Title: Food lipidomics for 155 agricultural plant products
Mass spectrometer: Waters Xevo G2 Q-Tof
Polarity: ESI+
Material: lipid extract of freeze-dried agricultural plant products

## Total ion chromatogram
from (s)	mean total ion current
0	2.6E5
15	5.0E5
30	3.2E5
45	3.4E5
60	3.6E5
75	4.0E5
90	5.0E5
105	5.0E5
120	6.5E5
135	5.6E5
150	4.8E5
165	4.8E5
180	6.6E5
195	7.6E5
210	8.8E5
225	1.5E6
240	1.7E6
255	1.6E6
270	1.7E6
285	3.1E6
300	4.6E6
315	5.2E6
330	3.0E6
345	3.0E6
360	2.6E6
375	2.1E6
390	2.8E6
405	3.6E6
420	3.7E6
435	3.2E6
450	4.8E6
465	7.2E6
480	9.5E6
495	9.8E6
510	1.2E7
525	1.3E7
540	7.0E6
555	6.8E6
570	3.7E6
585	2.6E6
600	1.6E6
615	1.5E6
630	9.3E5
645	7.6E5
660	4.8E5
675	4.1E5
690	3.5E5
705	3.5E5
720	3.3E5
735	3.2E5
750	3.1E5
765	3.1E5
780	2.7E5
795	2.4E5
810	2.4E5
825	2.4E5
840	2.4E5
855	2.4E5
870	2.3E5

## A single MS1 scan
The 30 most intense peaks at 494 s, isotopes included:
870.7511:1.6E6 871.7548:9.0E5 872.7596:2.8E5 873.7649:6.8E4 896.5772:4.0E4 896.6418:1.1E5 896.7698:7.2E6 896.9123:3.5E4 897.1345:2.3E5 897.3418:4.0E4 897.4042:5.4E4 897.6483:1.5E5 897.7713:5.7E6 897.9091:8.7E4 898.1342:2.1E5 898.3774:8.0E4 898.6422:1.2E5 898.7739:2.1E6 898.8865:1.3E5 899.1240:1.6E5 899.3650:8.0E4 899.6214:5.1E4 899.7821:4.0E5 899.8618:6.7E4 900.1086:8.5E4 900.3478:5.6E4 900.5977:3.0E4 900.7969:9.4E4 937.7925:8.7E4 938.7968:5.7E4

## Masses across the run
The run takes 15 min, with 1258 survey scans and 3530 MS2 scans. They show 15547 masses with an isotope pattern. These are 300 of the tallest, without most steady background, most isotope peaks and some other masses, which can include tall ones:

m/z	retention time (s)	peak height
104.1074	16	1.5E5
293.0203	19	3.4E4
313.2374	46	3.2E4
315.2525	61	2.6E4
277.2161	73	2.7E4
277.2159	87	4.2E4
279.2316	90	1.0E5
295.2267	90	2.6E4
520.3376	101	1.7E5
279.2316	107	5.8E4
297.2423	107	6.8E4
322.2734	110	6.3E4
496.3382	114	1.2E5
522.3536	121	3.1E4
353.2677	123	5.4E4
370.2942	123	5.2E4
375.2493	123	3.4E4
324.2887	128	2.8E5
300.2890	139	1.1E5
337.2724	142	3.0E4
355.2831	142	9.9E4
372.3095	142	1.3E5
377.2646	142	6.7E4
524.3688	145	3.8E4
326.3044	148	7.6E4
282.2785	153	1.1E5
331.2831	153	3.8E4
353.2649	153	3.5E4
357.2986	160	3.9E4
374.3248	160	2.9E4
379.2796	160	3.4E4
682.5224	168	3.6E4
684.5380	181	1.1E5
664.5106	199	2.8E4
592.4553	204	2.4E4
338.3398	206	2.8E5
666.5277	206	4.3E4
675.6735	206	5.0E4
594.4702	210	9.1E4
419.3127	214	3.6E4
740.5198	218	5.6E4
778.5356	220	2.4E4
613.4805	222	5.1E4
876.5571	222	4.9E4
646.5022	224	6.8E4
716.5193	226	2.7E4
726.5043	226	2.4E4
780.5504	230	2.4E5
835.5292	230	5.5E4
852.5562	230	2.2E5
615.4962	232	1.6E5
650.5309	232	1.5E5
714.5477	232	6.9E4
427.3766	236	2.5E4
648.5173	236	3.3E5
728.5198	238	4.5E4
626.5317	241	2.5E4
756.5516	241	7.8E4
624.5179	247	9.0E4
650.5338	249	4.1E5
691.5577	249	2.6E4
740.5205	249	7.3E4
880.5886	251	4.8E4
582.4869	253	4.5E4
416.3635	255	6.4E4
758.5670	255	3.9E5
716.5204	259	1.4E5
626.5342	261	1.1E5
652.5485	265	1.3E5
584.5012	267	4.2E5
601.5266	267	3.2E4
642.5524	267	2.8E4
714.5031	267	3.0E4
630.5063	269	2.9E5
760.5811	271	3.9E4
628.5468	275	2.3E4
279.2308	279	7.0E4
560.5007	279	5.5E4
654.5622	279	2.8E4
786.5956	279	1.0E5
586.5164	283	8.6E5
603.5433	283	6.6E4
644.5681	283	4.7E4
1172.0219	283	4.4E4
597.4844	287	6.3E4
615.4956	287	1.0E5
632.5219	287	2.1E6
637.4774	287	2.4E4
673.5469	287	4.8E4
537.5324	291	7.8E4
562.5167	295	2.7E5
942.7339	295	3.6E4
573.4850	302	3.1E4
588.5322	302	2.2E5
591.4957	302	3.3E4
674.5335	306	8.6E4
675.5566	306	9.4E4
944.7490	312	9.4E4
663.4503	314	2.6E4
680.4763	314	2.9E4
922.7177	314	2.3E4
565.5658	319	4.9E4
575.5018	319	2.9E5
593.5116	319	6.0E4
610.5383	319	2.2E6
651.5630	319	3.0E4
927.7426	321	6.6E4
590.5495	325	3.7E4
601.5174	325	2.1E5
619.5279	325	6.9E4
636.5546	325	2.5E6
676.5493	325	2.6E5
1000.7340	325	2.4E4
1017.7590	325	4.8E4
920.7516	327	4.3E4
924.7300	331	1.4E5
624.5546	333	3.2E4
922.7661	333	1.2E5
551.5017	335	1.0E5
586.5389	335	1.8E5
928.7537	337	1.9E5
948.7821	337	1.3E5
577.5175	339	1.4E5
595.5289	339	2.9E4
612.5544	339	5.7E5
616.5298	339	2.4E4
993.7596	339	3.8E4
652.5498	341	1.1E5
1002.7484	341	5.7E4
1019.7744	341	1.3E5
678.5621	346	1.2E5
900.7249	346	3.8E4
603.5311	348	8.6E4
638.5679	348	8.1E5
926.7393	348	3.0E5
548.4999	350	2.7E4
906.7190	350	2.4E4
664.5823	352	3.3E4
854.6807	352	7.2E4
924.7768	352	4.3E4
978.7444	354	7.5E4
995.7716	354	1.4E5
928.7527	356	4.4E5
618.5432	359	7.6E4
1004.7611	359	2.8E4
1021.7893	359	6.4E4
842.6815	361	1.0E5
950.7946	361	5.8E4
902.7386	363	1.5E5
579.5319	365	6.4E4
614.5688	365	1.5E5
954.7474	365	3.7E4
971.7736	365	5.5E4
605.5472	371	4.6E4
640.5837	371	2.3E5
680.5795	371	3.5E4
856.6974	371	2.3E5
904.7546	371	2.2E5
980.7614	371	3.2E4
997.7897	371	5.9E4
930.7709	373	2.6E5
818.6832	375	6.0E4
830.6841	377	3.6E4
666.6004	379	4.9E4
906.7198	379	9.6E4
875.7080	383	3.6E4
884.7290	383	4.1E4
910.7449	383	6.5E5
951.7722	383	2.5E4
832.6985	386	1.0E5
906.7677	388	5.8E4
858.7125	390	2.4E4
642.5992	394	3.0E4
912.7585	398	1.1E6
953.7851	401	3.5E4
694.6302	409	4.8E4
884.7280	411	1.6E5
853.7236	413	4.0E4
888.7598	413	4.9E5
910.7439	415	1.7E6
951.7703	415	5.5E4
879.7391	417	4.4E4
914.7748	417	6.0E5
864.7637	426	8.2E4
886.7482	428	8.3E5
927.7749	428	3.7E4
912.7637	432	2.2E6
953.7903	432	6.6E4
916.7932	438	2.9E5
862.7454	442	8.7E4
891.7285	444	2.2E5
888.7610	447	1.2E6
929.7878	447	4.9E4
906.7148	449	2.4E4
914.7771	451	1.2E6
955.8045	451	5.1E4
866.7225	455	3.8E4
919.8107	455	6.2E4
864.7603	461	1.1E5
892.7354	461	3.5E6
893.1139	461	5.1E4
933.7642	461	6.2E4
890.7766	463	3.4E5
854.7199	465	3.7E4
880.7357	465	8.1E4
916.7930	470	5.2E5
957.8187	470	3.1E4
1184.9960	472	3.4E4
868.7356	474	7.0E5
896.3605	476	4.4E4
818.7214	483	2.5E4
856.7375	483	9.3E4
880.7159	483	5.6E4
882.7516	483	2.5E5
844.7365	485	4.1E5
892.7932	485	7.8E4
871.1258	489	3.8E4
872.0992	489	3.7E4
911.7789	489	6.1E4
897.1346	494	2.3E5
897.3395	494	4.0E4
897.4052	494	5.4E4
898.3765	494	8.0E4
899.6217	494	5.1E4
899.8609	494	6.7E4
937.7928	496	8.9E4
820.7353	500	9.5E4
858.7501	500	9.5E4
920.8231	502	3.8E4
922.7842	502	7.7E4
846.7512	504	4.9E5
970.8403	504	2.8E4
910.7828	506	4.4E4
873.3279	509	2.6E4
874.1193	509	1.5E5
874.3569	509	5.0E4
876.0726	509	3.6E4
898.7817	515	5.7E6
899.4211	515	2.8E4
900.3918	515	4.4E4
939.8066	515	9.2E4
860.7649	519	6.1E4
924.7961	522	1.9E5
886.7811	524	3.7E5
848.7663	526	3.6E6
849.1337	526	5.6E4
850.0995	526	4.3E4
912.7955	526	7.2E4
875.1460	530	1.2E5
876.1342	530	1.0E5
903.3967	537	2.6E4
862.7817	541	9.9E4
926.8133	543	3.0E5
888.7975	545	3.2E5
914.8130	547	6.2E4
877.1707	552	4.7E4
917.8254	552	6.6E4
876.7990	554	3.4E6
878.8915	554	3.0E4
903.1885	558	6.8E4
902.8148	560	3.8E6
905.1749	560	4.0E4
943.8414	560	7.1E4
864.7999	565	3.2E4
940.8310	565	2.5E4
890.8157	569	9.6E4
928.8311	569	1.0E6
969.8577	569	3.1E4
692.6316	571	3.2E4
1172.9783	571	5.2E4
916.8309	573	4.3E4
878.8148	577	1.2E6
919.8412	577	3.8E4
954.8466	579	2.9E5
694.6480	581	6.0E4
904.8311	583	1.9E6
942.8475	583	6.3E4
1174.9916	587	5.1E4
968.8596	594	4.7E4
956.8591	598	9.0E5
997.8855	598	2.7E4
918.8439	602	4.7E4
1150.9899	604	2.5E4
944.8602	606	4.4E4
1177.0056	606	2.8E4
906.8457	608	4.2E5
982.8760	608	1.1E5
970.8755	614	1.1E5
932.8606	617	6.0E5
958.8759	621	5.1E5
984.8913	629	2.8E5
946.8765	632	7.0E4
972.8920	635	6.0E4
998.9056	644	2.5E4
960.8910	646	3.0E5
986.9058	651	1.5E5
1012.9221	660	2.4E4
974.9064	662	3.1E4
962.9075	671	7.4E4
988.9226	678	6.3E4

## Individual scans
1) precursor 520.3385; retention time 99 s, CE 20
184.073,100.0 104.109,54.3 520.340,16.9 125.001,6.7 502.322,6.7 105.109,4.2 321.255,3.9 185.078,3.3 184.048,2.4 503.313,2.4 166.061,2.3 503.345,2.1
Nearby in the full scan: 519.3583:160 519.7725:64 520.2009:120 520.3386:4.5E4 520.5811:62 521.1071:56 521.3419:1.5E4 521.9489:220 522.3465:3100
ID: C26H50NO7P, seen as [M+H]+: LPC 18:2. Compound class: lysophosphatidylcholine.
Annotated peaks: 520.340: C26H51NO7P+ precursor; 503.313: C26H48O7P+ (loss of NH3); 184.073: C5H15NO4P+

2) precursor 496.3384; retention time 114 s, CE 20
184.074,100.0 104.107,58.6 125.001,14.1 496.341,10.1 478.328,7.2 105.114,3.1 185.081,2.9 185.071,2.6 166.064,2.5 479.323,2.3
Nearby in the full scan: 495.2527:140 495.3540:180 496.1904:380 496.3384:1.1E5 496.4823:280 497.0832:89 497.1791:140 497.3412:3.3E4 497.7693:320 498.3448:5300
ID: Level 3: LPC 16:0 | C24H50NO7P | [M+H]+.
Annotated peaks: 496.341: C24H51NO7P+ precursor; 478.328: C24H49NO6P+ (loss of H2O); 184.074: C5H15NO4P+; 125.001: C2H6O4P+; 104.107: C5H14NO+

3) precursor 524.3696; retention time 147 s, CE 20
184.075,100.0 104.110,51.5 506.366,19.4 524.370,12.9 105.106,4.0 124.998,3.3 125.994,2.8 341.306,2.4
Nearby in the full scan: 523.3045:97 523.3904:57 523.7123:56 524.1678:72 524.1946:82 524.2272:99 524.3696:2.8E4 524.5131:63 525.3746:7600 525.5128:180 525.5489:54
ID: C26H54NO7P, seen as [M+H]+: LPC 18:0. Belongs to lysophosphatidylcholine.
Annotated peaks: 524.370: C26H55NO7P+ precursor; 184.075: C12H10NO+

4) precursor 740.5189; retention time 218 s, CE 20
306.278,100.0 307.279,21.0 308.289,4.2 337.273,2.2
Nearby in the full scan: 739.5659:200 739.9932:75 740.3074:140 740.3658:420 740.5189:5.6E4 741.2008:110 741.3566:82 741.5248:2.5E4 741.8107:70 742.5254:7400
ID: Likely LNAPE 18:2/N-18:2, CCCCCC=CCC=CCCCCCCCC(=O)NCCOP(=O)(O)OCC(O)COC(=O)CCCCCCCC=CCC=CCCCCC or a close isomer (C41H74NO8P, [M+H]+). Estimated probability 0.72. Likely class: Glycerophospholipids.
Annotated peaks: 306.278: C20H36NO+

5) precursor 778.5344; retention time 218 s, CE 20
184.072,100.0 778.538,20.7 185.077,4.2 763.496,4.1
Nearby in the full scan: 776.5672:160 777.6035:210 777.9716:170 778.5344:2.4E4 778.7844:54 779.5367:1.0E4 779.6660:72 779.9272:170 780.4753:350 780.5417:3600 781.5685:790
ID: Lipid: PC 36:6 (C44H76NO8P, [M+H]+). Sum composition; the individual chains are not resolved.

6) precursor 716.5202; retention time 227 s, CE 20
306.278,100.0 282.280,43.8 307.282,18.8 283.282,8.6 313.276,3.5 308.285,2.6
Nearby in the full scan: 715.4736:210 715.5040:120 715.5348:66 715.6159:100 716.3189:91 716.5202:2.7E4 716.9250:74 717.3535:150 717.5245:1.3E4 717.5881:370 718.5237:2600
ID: [M+H]+ of C39H74NO8P; a weak lead is LNAPE 16:0/N-18:2, CCCCCC=CCC=CCCCCCCCC(=O)NCCOP(=O)(O)OCC(O)COC(=O)CCCCCCCCCCCCCCC or something close to it. Estimated probability 0.68. Likely class: Glycerophospholipids.
Annotated peaks: 306.278: C20H36NO+; 282.280: C18H36NO+

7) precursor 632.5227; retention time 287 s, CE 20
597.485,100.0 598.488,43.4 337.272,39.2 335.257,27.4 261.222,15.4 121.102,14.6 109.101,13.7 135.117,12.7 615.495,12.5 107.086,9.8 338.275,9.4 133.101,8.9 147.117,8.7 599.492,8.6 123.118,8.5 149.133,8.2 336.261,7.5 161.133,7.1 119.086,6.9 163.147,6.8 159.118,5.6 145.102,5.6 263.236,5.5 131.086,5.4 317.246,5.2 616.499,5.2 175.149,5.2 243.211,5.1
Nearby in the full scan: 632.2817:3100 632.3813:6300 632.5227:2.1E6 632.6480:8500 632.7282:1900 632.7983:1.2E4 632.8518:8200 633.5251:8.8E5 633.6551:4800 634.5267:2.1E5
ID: The fragments point to diacylglycerol: DG 18:2_18:3, C39H66O5, [M+NH4]+.
Annotated peaks: 615.495: C39H67O5+ (loss of NH3); 597.485: C39H65O4+ (loss of H2O + NH3); 337.272: C21H37O3+; 335.257: C21H35O3+; 317.246: C21H33O2+; 263.236: C18H31O+; 261.222: C18H29O+; 243.211: C18H27+; 175.149: C13H19+; 163.147: C12H19+; 161.133: C12H17+; 149.133: C11H17+; 147.117: C11H15+; 145.102: C11H13+; 133.101: C10H13+; 131.086: C10H11+; 119.086: C9H11+; 109.101: C8H13+; 107.086: C8H11+

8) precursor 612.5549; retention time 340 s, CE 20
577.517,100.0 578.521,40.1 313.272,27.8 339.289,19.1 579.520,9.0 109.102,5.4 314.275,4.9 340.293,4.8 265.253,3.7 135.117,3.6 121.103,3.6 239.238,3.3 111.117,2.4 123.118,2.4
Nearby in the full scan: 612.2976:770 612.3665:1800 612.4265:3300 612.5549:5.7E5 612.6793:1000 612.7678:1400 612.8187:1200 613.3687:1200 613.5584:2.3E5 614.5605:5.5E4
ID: The fragments point to diacylglycerol: DG 16:0_18:1, C37H70O5, [M+NH4]+.
Annotated peaks: 577.517: C37H69O4+ (loss of H2O + NH3); 339.289: C21H39O3+; 109.102: C8H13+

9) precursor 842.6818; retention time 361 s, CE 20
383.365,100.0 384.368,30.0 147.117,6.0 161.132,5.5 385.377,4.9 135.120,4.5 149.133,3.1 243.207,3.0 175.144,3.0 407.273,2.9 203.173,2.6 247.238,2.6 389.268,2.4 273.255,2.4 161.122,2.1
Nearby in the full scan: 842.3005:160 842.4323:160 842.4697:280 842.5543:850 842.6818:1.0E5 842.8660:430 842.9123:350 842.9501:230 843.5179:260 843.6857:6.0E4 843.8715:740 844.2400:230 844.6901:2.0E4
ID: [M+NH4]+ of C52H88O7; a weak lead is CCCCCC=CCC=CCCCCCCCC(=O)OCC1OC(OC2CCC3(C)C(=CCC4C3CCC3(C)C(C(C)CCC(C)C(C)C)CCC43)C2)C(O)C(O)C1O or something close to it. Estimated probability 0.53. Likely class: Steroids and steroid derivatives.
Annotated peaks: 383.365: C28H47+; 161.132: C12H17+; 147.117: C11H15+

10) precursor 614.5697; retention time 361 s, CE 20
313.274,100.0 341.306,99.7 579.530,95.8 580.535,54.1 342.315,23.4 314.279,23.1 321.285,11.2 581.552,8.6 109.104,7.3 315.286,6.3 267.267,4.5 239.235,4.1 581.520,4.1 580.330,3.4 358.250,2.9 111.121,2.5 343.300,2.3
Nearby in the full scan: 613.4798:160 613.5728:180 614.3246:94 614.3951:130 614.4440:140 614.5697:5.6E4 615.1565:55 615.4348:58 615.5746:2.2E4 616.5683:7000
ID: Lipid: DG 16:0_18:0 (C37H72O5, [M+NH4]+).
Annotated peaks: 341.306: C21H41O3+; 313.274: C19H37O3+; 267.267: C18H35O+

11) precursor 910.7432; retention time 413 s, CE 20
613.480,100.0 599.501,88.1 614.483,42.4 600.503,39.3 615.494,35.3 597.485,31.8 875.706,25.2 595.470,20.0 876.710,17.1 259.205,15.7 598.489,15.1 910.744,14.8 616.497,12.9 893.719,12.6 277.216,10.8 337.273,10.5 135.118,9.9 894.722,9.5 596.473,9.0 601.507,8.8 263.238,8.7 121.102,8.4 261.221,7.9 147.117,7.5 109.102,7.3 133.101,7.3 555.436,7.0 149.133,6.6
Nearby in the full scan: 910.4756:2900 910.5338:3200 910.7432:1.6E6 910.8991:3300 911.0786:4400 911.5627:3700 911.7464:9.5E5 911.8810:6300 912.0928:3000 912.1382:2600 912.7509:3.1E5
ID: C57H96O7, seen as [M+NH4]+: TG 54:7;O. Belongs to triacylglycerol.
Annotated peaks: 910.744: C57H100NO7+ precursor; 894.722: C56H96NO7+ (loss of CH4); 876.710: C56H94NO6+; 613.480: C39H65O5+; 599.501: C39H67O4+; 597.485: C39H65O4+; 595.470: C39H63O4+; 337.273: C21H37O3+; 277.216: C18H29O2+; 263.238: C18H31O+; 261.221: C18H29O+; 259.205: C18H27O+; 149.133: C11H17+; 147.117: C11H15+; 133.101: C10H13+

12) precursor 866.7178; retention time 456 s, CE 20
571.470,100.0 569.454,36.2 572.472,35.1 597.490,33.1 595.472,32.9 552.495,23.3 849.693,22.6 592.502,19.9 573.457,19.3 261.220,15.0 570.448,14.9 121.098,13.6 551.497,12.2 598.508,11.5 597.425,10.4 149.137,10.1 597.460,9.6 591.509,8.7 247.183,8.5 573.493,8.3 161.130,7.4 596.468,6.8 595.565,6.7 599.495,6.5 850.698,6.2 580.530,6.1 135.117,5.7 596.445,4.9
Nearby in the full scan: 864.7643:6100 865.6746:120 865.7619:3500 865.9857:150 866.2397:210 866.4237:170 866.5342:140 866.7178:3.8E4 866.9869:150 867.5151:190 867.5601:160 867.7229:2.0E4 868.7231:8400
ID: Lipid: TG 52:7 (C55H92O6, [M+NH4]+).
Annotated peaks: 849.693: C55H93O6+ (loss of NH3); 597.490: C39H65O4+; 596.468: C38H62NO4+; 595.565: C38H75O4+; 595.472: C39H63O4+; 580.530: C36H70NO4+; 571.470: C37H63O4+; 569.454: C37H61O4+; 261.220: C18H29O+

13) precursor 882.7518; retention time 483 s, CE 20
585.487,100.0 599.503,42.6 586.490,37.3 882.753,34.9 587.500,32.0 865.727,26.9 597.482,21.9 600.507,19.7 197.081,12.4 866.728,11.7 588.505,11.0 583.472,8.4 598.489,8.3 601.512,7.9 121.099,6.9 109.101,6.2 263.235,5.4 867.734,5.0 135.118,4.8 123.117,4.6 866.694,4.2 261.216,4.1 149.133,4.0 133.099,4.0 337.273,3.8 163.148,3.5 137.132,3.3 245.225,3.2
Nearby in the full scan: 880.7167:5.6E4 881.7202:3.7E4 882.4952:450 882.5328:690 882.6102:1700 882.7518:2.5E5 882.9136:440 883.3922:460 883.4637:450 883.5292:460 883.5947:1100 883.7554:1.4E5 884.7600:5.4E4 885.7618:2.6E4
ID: Level 3: TG 53:6 | C56H96O6 | [M+NH4]+.
Annotated peaks: 882.753: C56H100NO6+ precursor; 865.727: C56H97O6+ (loss of NH3); 599.503: C39H67O4+; 587.500: C38H67O4+; 585.487: C38H65O4+; 583.472: C38H63O4+; 197.081: C10H13O4+; 109.101: C8H13+

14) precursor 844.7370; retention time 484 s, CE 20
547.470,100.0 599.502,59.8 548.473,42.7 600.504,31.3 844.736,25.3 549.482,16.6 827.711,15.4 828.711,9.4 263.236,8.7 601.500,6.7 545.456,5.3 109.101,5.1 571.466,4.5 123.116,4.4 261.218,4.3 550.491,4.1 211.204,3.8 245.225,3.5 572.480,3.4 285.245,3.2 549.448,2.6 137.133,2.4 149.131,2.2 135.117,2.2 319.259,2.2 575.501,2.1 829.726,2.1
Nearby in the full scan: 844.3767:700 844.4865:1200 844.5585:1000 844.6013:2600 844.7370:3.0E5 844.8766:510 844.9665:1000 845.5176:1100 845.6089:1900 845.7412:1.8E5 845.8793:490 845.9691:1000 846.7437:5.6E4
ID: Level 3: TG 50:4 | C53H94O6 | [M+NH4]+.
Annotated peaks: 844.736: C53H98NO6+ precursor; 828.711: C52H94NO6+ (loss of CH4); 827.711: C53H95O6+ (loss of NH3); 599.502: C39H67O4+; 547.470: C35H63O4+; 545.456: C35H61O4+; 263.236: C18H31O+; 109.101: C8H13+

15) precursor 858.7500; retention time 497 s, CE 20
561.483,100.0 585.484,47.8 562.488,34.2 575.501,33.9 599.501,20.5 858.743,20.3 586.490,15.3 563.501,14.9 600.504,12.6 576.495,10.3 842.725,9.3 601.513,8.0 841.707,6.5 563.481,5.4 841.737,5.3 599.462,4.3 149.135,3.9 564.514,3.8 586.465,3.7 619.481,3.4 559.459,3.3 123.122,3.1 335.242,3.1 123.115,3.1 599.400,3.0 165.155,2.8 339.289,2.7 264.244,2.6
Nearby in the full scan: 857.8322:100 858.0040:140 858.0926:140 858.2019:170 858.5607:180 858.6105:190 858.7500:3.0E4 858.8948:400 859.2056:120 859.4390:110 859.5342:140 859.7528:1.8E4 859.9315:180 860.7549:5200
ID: triacylglycerol; TG 51:4; C54H96O6; [M+NH4]+.
Annotated peaks: 842.725: C53H96NO6+ (loss of CH4); 599.501: C39H67O4+; 585.484: C38H65O4+; 575.501: C37H67O4+; 563.501: C36H67O4+

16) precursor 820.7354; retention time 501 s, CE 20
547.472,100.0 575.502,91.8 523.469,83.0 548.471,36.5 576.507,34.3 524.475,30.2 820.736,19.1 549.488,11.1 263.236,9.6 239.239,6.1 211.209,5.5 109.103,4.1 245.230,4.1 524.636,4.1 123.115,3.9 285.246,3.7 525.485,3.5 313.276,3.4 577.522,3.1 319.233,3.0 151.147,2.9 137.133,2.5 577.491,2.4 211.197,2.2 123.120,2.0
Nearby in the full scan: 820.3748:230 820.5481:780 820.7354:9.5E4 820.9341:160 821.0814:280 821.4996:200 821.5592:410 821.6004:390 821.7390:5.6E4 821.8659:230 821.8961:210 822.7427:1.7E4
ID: Lipid: TG 48:2 (C51H94O6, [M+NH4]+).
Annotated peaks: 820.736: C51H98NO6+ precursor; 575.502: C37H67O4+; 549.488: C35H65O4+; 547.472: C35H63O4+; 263.236: C18H31O+

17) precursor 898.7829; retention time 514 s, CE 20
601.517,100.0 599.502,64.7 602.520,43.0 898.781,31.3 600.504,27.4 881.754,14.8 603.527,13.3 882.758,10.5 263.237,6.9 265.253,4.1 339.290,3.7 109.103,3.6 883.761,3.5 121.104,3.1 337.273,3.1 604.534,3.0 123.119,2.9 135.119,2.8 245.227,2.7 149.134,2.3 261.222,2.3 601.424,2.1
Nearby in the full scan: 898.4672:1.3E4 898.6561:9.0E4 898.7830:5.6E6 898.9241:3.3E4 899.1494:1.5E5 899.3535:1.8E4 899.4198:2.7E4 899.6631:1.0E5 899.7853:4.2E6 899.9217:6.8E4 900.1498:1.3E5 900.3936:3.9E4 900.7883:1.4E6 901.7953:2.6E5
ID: triacylglycerol; TG 54:5; C57H100O6; [M+NH4]+.
Annotated peaks: 898.781: C57H104NO6+ precursor; 882.758: C56H100NO6+ (loss of CH4); 881.754: C57H101O6+ (loss of NH3); 601.517: C39H69O4+; 599.502: C39H67O4+; 265.253: C18H33O+; 263.237: C18H31O+

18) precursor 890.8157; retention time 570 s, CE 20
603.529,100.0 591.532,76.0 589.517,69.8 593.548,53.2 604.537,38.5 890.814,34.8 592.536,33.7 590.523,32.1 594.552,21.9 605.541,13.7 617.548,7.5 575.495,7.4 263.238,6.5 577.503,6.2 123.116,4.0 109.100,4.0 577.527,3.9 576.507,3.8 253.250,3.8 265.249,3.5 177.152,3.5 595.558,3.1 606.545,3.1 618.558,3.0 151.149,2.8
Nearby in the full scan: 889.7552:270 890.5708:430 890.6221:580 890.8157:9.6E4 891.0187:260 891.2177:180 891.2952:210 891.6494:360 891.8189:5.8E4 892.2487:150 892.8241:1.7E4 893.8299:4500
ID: Lipid: TG 53:2 (C56H104O6, [M+NH4]+). Only the total of carbons and double bonds is known.
Annotated peaks: 890.814: C56H108NO6+ precursor; 617.548: C40H73O4+; 593.548: C38H73O4+; 591.532: C38H71O4+; 590.523: C38H70O4+•; 589.517: C38H69O4+; 263.238: C18H31O+

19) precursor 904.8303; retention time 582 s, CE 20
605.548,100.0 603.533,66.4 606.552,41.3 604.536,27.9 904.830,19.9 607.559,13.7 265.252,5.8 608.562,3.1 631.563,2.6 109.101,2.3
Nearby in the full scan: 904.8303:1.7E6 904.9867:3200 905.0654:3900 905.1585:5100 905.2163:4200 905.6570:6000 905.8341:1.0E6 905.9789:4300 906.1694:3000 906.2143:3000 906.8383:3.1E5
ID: triacylglycerol; TG 54:2; C57H106O6; [M+NH4]+.
Annotated peaks: 904.830: C57H110NO6+ precursor; 605.548: C39H73O4+; 603.533: C39H71O4+; 265.252: C18H33O+

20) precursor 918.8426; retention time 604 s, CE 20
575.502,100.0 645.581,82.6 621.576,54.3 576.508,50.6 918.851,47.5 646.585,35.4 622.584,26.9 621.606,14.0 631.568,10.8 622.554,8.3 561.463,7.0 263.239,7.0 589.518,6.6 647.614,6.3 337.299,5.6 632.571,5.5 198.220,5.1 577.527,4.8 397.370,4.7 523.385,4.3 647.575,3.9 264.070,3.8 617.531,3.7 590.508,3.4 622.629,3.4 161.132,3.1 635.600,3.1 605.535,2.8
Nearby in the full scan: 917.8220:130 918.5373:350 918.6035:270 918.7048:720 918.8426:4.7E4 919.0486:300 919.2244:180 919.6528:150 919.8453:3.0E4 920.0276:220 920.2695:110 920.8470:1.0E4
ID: [M+NH4]+ of TG 55:2, C58H108O6 (rule-based lipid annotation).
Annotated peaks: 918.851: C58H112NO6+ precursor; 645.581: C42H77O4+; 631.568: C41H75O4+; 589.518: C38H69O4+; 576.508: C37H68O4+•; 575.502: C37H67O4+; 263.239: C18H31O+

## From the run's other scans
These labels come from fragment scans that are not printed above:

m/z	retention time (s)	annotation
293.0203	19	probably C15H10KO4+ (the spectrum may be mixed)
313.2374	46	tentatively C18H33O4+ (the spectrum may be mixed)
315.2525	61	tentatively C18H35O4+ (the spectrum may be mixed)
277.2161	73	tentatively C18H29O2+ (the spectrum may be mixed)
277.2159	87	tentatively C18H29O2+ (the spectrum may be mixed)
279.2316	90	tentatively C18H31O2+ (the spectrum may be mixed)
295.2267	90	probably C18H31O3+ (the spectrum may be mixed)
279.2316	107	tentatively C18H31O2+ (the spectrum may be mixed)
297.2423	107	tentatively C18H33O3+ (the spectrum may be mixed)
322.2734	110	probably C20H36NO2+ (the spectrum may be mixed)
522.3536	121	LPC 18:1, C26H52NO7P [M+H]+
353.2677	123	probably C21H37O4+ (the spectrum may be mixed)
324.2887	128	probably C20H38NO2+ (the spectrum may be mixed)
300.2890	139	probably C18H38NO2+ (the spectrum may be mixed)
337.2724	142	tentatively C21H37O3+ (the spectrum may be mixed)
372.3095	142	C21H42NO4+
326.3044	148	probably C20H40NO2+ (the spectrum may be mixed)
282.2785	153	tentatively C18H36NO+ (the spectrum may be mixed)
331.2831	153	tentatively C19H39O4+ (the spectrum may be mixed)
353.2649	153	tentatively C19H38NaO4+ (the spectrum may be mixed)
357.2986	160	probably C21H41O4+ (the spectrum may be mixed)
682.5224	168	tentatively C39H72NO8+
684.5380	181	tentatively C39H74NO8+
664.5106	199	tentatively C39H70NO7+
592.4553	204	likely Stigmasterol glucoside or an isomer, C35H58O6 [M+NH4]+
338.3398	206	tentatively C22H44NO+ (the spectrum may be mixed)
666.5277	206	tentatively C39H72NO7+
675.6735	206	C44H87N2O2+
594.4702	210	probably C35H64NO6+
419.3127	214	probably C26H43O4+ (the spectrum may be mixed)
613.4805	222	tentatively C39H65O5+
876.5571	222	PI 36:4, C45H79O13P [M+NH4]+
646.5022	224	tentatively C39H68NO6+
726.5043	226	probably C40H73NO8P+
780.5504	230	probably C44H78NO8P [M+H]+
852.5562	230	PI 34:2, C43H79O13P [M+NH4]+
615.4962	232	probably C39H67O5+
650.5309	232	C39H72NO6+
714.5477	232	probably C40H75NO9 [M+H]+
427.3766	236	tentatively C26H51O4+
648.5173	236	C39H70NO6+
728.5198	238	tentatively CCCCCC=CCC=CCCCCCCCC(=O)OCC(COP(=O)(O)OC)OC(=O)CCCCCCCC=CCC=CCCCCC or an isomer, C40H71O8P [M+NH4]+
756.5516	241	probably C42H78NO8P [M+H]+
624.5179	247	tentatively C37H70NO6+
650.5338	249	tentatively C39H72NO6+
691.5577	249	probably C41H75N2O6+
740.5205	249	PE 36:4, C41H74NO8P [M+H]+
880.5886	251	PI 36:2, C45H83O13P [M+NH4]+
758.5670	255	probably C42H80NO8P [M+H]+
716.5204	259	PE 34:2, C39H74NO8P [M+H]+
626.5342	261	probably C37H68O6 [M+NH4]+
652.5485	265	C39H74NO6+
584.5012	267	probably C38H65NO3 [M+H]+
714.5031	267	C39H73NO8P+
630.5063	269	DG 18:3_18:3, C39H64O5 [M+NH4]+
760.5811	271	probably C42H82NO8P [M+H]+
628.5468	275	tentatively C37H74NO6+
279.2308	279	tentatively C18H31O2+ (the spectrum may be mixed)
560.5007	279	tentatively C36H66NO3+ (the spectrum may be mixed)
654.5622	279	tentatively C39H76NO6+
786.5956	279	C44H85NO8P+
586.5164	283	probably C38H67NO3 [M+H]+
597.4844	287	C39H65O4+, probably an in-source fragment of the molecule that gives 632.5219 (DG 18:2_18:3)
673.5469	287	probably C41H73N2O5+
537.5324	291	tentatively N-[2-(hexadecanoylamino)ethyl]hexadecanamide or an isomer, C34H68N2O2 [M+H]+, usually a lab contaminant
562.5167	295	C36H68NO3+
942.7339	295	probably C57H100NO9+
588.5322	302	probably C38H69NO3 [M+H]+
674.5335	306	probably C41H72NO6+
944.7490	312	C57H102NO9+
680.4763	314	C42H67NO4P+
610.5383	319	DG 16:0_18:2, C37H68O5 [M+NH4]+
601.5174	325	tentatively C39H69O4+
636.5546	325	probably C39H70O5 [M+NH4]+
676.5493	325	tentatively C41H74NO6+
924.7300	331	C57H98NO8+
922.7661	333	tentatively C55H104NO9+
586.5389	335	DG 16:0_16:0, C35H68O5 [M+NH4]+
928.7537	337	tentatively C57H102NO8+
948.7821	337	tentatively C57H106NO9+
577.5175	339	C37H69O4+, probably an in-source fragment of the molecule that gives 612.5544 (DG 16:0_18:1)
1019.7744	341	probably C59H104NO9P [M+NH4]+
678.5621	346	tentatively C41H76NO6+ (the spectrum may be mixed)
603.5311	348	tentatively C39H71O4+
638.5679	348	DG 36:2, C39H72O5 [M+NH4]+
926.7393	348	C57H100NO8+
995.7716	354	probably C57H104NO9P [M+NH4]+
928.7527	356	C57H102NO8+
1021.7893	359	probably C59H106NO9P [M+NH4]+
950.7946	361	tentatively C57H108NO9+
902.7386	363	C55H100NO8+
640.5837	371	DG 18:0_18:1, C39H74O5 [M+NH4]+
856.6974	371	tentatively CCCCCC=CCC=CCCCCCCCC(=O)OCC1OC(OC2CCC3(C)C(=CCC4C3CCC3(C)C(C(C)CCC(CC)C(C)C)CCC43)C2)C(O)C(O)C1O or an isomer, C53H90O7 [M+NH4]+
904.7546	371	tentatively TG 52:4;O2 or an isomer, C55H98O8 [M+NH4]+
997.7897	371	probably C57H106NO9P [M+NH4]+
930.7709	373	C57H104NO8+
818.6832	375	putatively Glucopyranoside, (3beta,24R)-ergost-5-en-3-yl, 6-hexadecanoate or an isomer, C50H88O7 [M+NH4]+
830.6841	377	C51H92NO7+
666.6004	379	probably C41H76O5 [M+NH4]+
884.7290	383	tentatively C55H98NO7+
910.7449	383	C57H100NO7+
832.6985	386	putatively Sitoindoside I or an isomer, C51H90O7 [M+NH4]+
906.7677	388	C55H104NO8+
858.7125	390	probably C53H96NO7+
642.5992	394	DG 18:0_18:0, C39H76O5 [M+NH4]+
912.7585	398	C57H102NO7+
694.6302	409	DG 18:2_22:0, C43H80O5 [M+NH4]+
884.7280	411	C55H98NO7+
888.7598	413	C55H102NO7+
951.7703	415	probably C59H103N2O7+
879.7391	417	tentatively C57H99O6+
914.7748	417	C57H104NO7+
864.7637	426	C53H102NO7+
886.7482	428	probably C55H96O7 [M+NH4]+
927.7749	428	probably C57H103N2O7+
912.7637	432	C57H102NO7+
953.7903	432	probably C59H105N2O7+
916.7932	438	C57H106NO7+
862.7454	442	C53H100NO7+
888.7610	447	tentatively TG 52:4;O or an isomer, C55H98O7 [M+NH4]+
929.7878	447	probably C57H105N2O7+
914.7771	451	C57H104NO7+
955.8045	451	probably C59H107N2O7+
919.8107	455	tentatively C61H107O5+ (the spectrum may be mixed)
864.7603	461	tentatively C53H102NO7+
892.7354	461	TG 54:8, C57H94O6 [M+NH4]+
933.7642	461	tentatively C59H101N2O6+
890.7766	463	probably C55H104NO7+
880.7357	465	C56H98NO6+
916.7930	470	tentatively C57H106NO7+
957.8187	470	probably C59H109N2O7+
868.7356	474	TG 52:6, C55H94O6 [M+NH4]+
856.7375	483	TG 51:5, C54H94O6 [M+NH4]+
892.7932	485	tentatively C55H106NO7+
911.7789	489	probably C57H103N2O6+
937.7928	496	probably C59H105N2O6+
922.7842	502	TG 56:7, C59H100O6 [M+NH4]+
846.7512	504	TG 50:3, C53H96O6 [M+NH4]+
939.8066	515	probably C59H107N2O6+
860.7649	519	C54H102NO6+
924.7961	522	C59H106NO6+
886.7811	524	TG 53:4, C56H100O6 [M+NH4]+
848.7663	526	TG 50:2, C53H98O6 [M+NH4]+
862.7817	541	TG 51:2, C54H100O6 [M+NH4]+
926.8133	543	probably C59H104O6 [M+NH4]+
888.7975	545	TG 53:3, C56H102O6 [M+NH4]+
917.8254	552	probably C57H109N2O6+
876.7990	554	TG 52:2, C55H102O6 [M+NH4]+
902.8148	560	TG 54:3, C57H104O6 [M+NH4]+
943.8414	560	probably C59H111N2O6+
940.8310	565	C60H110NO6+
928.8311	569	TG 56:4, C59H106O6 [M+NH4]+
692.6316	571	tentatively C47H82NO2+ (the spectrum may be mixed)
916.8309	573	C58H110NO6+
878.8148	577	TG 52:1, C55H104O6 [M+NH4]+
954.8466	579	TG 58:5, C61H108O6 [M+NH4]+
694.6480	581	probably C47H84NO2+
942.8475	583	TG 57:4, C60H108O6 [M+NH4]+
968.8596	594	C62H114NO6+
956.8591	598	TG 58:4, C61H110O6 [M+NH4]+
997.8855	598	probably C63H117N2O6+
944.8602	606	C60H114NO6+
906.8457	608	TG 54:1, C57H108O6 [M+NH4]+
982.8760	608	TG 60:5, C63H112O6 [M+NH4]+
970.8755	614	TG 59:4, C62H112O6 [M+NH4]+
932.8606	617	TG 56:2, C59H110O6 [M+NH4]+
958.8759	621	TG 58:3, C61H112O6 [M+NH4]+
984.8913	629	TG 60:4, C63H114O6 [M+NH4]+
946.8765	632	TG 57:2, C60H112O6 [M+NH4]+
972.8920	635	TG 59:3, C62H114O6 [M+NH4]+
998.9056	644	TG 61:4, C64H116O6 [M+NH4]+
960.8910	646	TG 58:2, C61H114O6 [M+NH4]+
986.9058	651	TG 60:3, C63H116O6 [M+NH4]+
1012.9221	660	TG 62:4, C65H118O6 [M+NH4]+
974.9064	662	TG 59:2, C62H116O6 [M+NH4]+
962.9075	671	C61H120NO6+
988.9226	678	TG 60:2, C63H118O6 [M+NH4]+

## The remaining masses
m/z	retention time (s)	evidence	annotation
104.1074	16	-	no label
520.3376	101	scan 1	putatively LPC 18:2, C26H50NO7P [M+H]+
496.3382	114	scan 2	LPC 16:0, C24H50NO7P [M+H]+
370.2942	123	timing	probably [M+NH4]+ of the molecule that gives 353.2677 (C21H36O4)
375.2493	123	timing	probably [M+Na]+ of the molecule that gives 353.2677 (C21H36O4)
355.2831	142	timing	probably [M+H]+ of the molecule that gives 372.3095 (C21H38O4)
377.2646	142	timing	probably [M+Na]+ of the molecule that gives 372.3095 (C21H38O4)
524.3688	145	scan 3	putatively LPC 18:0, C26H54NO7P [M+H]+
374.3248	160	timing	probably [M+NH4]+ of the molecule that gives 357.2986 (C21H40O4)
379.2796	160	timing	probably [M+Na]+ of the molecule that gives 357.2986 (C21H40O4)
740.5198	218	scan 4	likely LNAPE 18:2/N-18:2 or an isomer, C41H74NO8P [M+H]+
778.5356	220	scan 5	PC 36:6, C44H76NO8P [M+H]+
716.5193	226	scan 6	tentatively LNAPE 16:0/N-18:2 or an isomer, C39H74NO8P [M+H]+
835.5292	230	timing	probably [M+H]+ of the molecule that gives 852.5562 (PI 34:2)
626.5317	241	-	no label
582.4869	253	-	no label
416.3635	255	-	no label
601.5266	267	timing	probably [M+NH4]+ of the molecule that gives 584.5012 (C38H65NO3)
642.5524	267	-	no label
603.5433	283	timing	probably [M+NH4]+ of the molecule that gives 586.5164 (C38H67NO3)
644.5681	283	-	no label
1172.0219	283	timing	probably [2M+H]+ of the molecule that gives 586.5164 (C38H67NO3)
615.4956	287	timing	probably [M+H]+ of the molecule that gives 632.5219 (DG 18:2_18:3)
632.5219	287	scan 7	DG 18:2_18:3, C39H66O5 [M+NH4]+
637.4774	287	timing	probably [M+Na]+ of the molecule that gives 632.5219 (DG 18:2_18:3)
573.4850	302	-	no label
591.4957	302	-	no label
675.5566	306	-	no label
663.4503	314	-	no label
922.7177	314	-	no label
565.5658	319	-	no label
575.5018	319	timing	probably [M+H-H2O]+ of the molecule that gives 610.5383 (DG 16:0_18:2)
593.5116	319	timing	probably [M+H]+ of the molecule that gives 610.5383 (DG 16:0_18:2)
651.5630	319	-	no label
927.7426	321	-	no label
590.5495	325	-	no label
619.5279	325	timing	probably [M+H]+ of the molecule that gives 636.5546 (C39H70O5)
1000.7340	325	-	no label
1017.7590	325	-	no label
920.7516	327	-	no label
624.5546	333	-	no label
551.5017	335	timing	probably [M+H-H2O]+ of the molecule that gives 586.5389 (DG 16:0_16:0)
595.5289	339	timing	probably [M+H]+ of the molecule that gives 612.5544 (DG 16:0_18:1)
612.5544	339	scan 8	DG 16:0_18:1, C37H70O5 [M+NH4]+
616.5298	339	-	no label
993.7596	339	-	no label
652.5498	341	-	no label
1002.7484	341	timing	probably [M+H]+ of the molecule that gives 1019.7744 (C59H104NO9P)
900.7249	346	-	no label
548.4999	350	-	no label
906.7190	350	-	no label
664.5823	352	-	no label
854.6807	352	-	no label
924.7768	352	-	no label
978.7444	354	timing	probably [M+H]+ of the molecule that gives 995.7716 (C57H104NO9P)
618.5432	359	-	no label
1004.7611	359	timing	probably [M+H]+ of the molecule that gives 1021.7893 (C59H106NO9P)
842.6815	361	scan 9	tentatively CCCCCC=CCC=CCCCCCCCC(=O)OCC1OC(OC2CCC3(C)C(=CCC4C3CCC3(C)C(C(C)CCC(C)C(C)C)CCC43)C2)C(O)C(O)C1O or an isomer, C52H88O7 [M+NH4]+
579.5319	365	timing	probably [M+H-H2O]+ of the molecule that gives 614.5688 (DG 16:0_18:0)
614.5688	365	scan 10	DG 16:0_18:0, C37H72O5 [M+NH4]+
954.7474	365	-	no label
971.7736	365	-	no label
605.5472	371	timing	probably [M+H-H2O]+ of the molecule that gives 640.5837 (DG 18:0_18:1)
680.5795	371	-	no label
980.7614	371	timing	probably [M+H]+ of the molecule that gives 997.7897 (C57H106NO9P)
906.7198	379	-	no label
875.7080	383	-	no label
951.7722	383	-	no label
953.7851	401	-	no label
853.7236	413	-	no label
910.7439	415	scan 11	putatively TG 54:7;O, C57H96O7 [M+NH4]+
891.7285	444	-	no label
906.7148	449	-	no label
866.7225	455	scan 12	TG 52:7, C55H92O6 [M+NH4]+
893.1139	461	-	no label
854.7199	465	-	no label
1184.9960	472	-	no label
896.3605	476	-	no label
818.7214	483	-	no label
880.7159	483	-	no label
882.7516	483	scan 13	TG 53:6, C56H96O6 [M+NH4]+
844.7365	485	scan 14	TG 50:4, C53H94O6 [M+NH4]+
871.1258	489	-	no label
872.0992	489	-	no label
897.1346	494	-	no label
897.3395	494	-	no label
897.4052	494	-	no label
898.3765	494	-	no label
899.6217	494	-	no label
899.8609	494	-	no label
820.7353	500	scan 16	TG 48:2, C51H94O6 [M+NH4]+
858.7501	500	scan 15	TG 51:4, C54H96O6 [M+NH4]+
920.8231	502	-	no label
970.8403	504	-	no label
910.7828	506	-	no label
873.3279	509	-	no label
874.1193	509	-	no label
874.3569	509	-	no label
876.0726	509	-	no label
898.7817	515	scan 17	TG 54:5, C57H100O6 [M+NH4]+
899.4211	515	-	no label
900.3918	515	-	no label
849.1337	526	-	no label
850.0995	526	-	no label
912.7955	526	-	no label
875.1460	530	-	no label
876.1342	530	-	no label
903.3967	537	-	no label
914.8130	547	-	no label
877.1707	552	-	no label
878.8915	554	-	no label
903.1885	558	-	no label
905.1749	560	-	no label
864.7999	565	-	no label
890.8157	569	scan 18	TG 53:2, C56H104O6 [M+NH4]+
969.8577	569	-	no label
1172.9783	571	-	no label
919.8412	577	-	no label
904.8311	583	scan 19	TG 54:2, C57H106O6 [M+NH4]+
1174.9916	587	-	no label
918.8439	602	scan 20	TG 55:2, C58H108O6 [M+NH4]+
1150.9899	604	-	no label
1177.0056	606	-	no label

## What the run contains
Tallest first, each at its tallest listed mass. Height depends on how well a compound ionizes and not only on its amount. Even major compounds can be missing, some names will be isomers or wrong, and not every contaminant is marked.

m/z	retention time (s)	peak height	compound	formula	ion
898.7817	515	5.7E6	TG 54:5	C57H100O6	[M+NH4]+
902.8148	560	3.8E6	TG 54:3	C57H104O6	[M+NH4]+
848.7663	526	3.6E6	TG 50:2	C53H98O6	[M+NH4]+
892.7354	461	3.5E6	TG 54:8	C57H94O6	[M+NH4]+
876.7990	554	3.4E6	TG 52:2	C55H102O6	[M+NH4]+
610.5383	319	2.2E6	DG 16:0_18:2	C37H68O5	[M+NH4]+
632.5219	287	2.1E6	DG 18:2_18:3	C39H66O5	[M+NH4]+
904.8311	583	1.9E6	TG 54:2	C57H106O6	[M+NH4]+
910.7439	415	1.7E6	putatively TG 54:7;O	C57H96O7	[M+NH4]+
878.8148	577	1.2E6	TG 52:1	C55H104O6	[M+NH4]+
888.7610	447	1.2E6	tentatively TG 52:4;O or an isomer	C55H98O7	[M+NH4]+
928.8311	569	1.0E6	TG 56:4	C59H106O6	[M+NH4]+
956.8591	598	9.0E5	TG 58:4	C61H110O6	[M+NH4]+
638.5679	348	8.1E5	DG 36:2	C39H72O5	[M+NH4]+
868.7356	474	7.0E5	TG 52:6	C55H94O6	[M+NH4]+
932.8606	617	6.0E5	TG 56:2	C59H110O6	[M+NH4]+
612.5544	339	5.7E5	DG 16:0_18:1	C37H70O5	[M+NH4]+
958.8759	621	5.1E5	TG 58:3	C61H112O6	[M+NH4]+
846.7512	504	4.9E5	TG 50:3	C53H96O6	[M+NH4]+
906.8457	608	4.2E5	TG 54:1	C57H108O6	[M+NH4]+
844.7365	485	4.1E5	TG 50:4	C53H94O6	[M+NH4]+
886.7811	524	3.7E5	TG 53:4	C56H100O6	[M+NH4]+
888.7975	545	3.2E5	TG 53:3	C56H102O6	[M+NH4]+
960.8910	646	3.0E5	TG 58:2	C61H114O6	[M+NH4]+
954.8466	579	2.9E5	TG 58:5	C61H108O6	[M+NH4]+
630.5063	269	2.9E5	DG 18:3_18:3	C39H64O5	[M+NH4]+
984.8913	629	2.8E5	TG 60:4	C63H114O6	[M+NH4]+
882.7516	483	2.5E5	TG 53:6	C56H96O6	[M+NH4]+
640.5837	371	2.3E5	DG 18:0_18:1	C39H74O5	[M+NH4]+
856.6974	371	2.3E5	tentatively CCCCCC=CCC=CCCCCCCCC(=O)OCC1OC(OC2CCC3(C)C(=CCC4C3CCC3(C)C(C(C)CCC(CC)C(C)C)CCC43)C2)C(O)C(O)C1O or an isomer	C53H90O7	[M+NH4]+
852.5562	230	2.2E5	PI 34:2	C43H79O13P	[M+NH4]+
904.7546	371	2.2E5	tentatively TG 52:4;O2 or an isomer	C55H98O8	[M+NH4]+
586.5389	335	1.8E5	DG 16:0_16:0	C35H68O5	[M+NH4]+
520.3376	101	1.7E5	putatively LPC 18:2	C26H50NO7P	[M+H]+
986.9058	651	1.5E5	TG 60:3	C63H116O6	[M+NH4]+
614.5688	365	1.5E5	DG 16:0_18:0	C37H72O5	[M+NH4]+
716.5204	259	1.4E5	PE 34:2	C39H74NO8P	[M+H]+
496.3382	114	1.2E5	LPC 16:0	C24H50NO7P	[M+H]+
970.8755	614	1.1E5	TG 59:4	C62H112O6	[M+NH4]+
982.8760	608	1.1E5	TG 60:5	C63H112O6	[M+NH4]+
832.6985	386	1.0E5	putatively Sitoindoside I or an isomer	C51H90O7	[M+NH4]+
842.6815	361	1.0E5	tentatively CCCCCC=CCC=CCCCCCCCC(=O)OCC1OC(OC2CCC3(C)C(=CCC4C3CCC3(C)C(C(C)CCC(C)C(C)C)CCC43)C2)C(O)C(O)C1O or an isomer	C52H88O7	[M+NH4]+
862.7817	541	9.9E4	TG 51:2	C54H100O6	[M+NH4]+
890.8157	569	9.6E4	TG 53:2	C56H104O6	[M+NH4]+
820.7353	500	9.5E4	TG 48:2	C51H94O6	[M+NH4]+
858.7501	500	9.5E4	TG 51:4	C54H96O6	[M+NH4]+
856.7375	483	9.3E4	TG 51:5	C54H94O6	[M+NH4]+
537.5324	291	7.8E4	tentatively N-[2-(hexadecanoylamino)ethyl]hexadecanamide or an isomer, usually a lab contaminant	C34H68N2O2	[M+H]+
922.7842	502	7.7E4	TG 56:7	C59H100O6	[M+NH4]+
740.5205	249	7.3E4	PE 36:4	C41H74NO8P	[M+H]+
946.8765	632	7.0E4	TG 57:2	C60H112O6	[M+NH4]+
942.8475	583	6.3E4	TG 57:4	C60H108O6	[M+NH4]+
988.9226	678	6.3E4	TG 60:2	C63H118O6	[M+NH4]+
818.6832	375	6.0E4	putatively Glucopyranoside, (3beta,24R)-ergost-5-en-3-yl, 6-hexadecanoate or an isomer	C50H88O7	[M+NH4]+
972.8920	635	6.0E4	TG 59:3	C62H114O6	[M+NH4]+
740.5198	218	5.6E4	likely LNAPE 18:2/N-18:2 or an isomer	C41H74NO8P	[M+H]+
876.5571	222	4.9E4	PI 36:4	C45H79O13P	[M+NH4]+
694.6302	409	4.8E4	DG 18:2_22:0	C43H80O5	[M+NH4]+
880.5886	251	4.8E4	PI 36:2	C45H83O13P	[M+NH4]+
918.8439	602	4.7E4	TG 55:2	C58H108O6	[M+NH4]+
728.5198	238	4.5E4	tentatively CCCCCC=CCC=CCCCCCCCC(=O)OCC(COP(=O)(O)OC)OC(=O)CCCCCCCC=CCC=CCCCCC or an isomer	C40H71O8P	[M+NH4]+
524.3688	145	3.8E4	putatively LPC 18:0	C26H54NO7P	[M+H]+
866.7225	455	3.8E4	TG 52:7	C55H92O6	[M+NH4]+
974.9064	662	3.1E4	TG 59:2	C62H116O6	[M+NH4]+
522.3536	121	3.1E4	LPC 18:1	C26H52NO7P	[M+H]+
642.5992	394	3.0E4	DG 18:0_18:0	C39H76O5	[M+NH4]+
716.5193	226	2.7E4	tentatively LNAPE 16:0/N-18:2 or an isomer	C39H74NO8P	[M+H]+
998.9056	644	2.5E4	TG 61:4	C64H116O6	[M+NH4]+
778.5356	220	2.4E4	PC 36:6	C44H76NO8P	[M+H]+
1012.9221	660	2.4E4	TG 62:4	C65H118O6	[M+NH4]+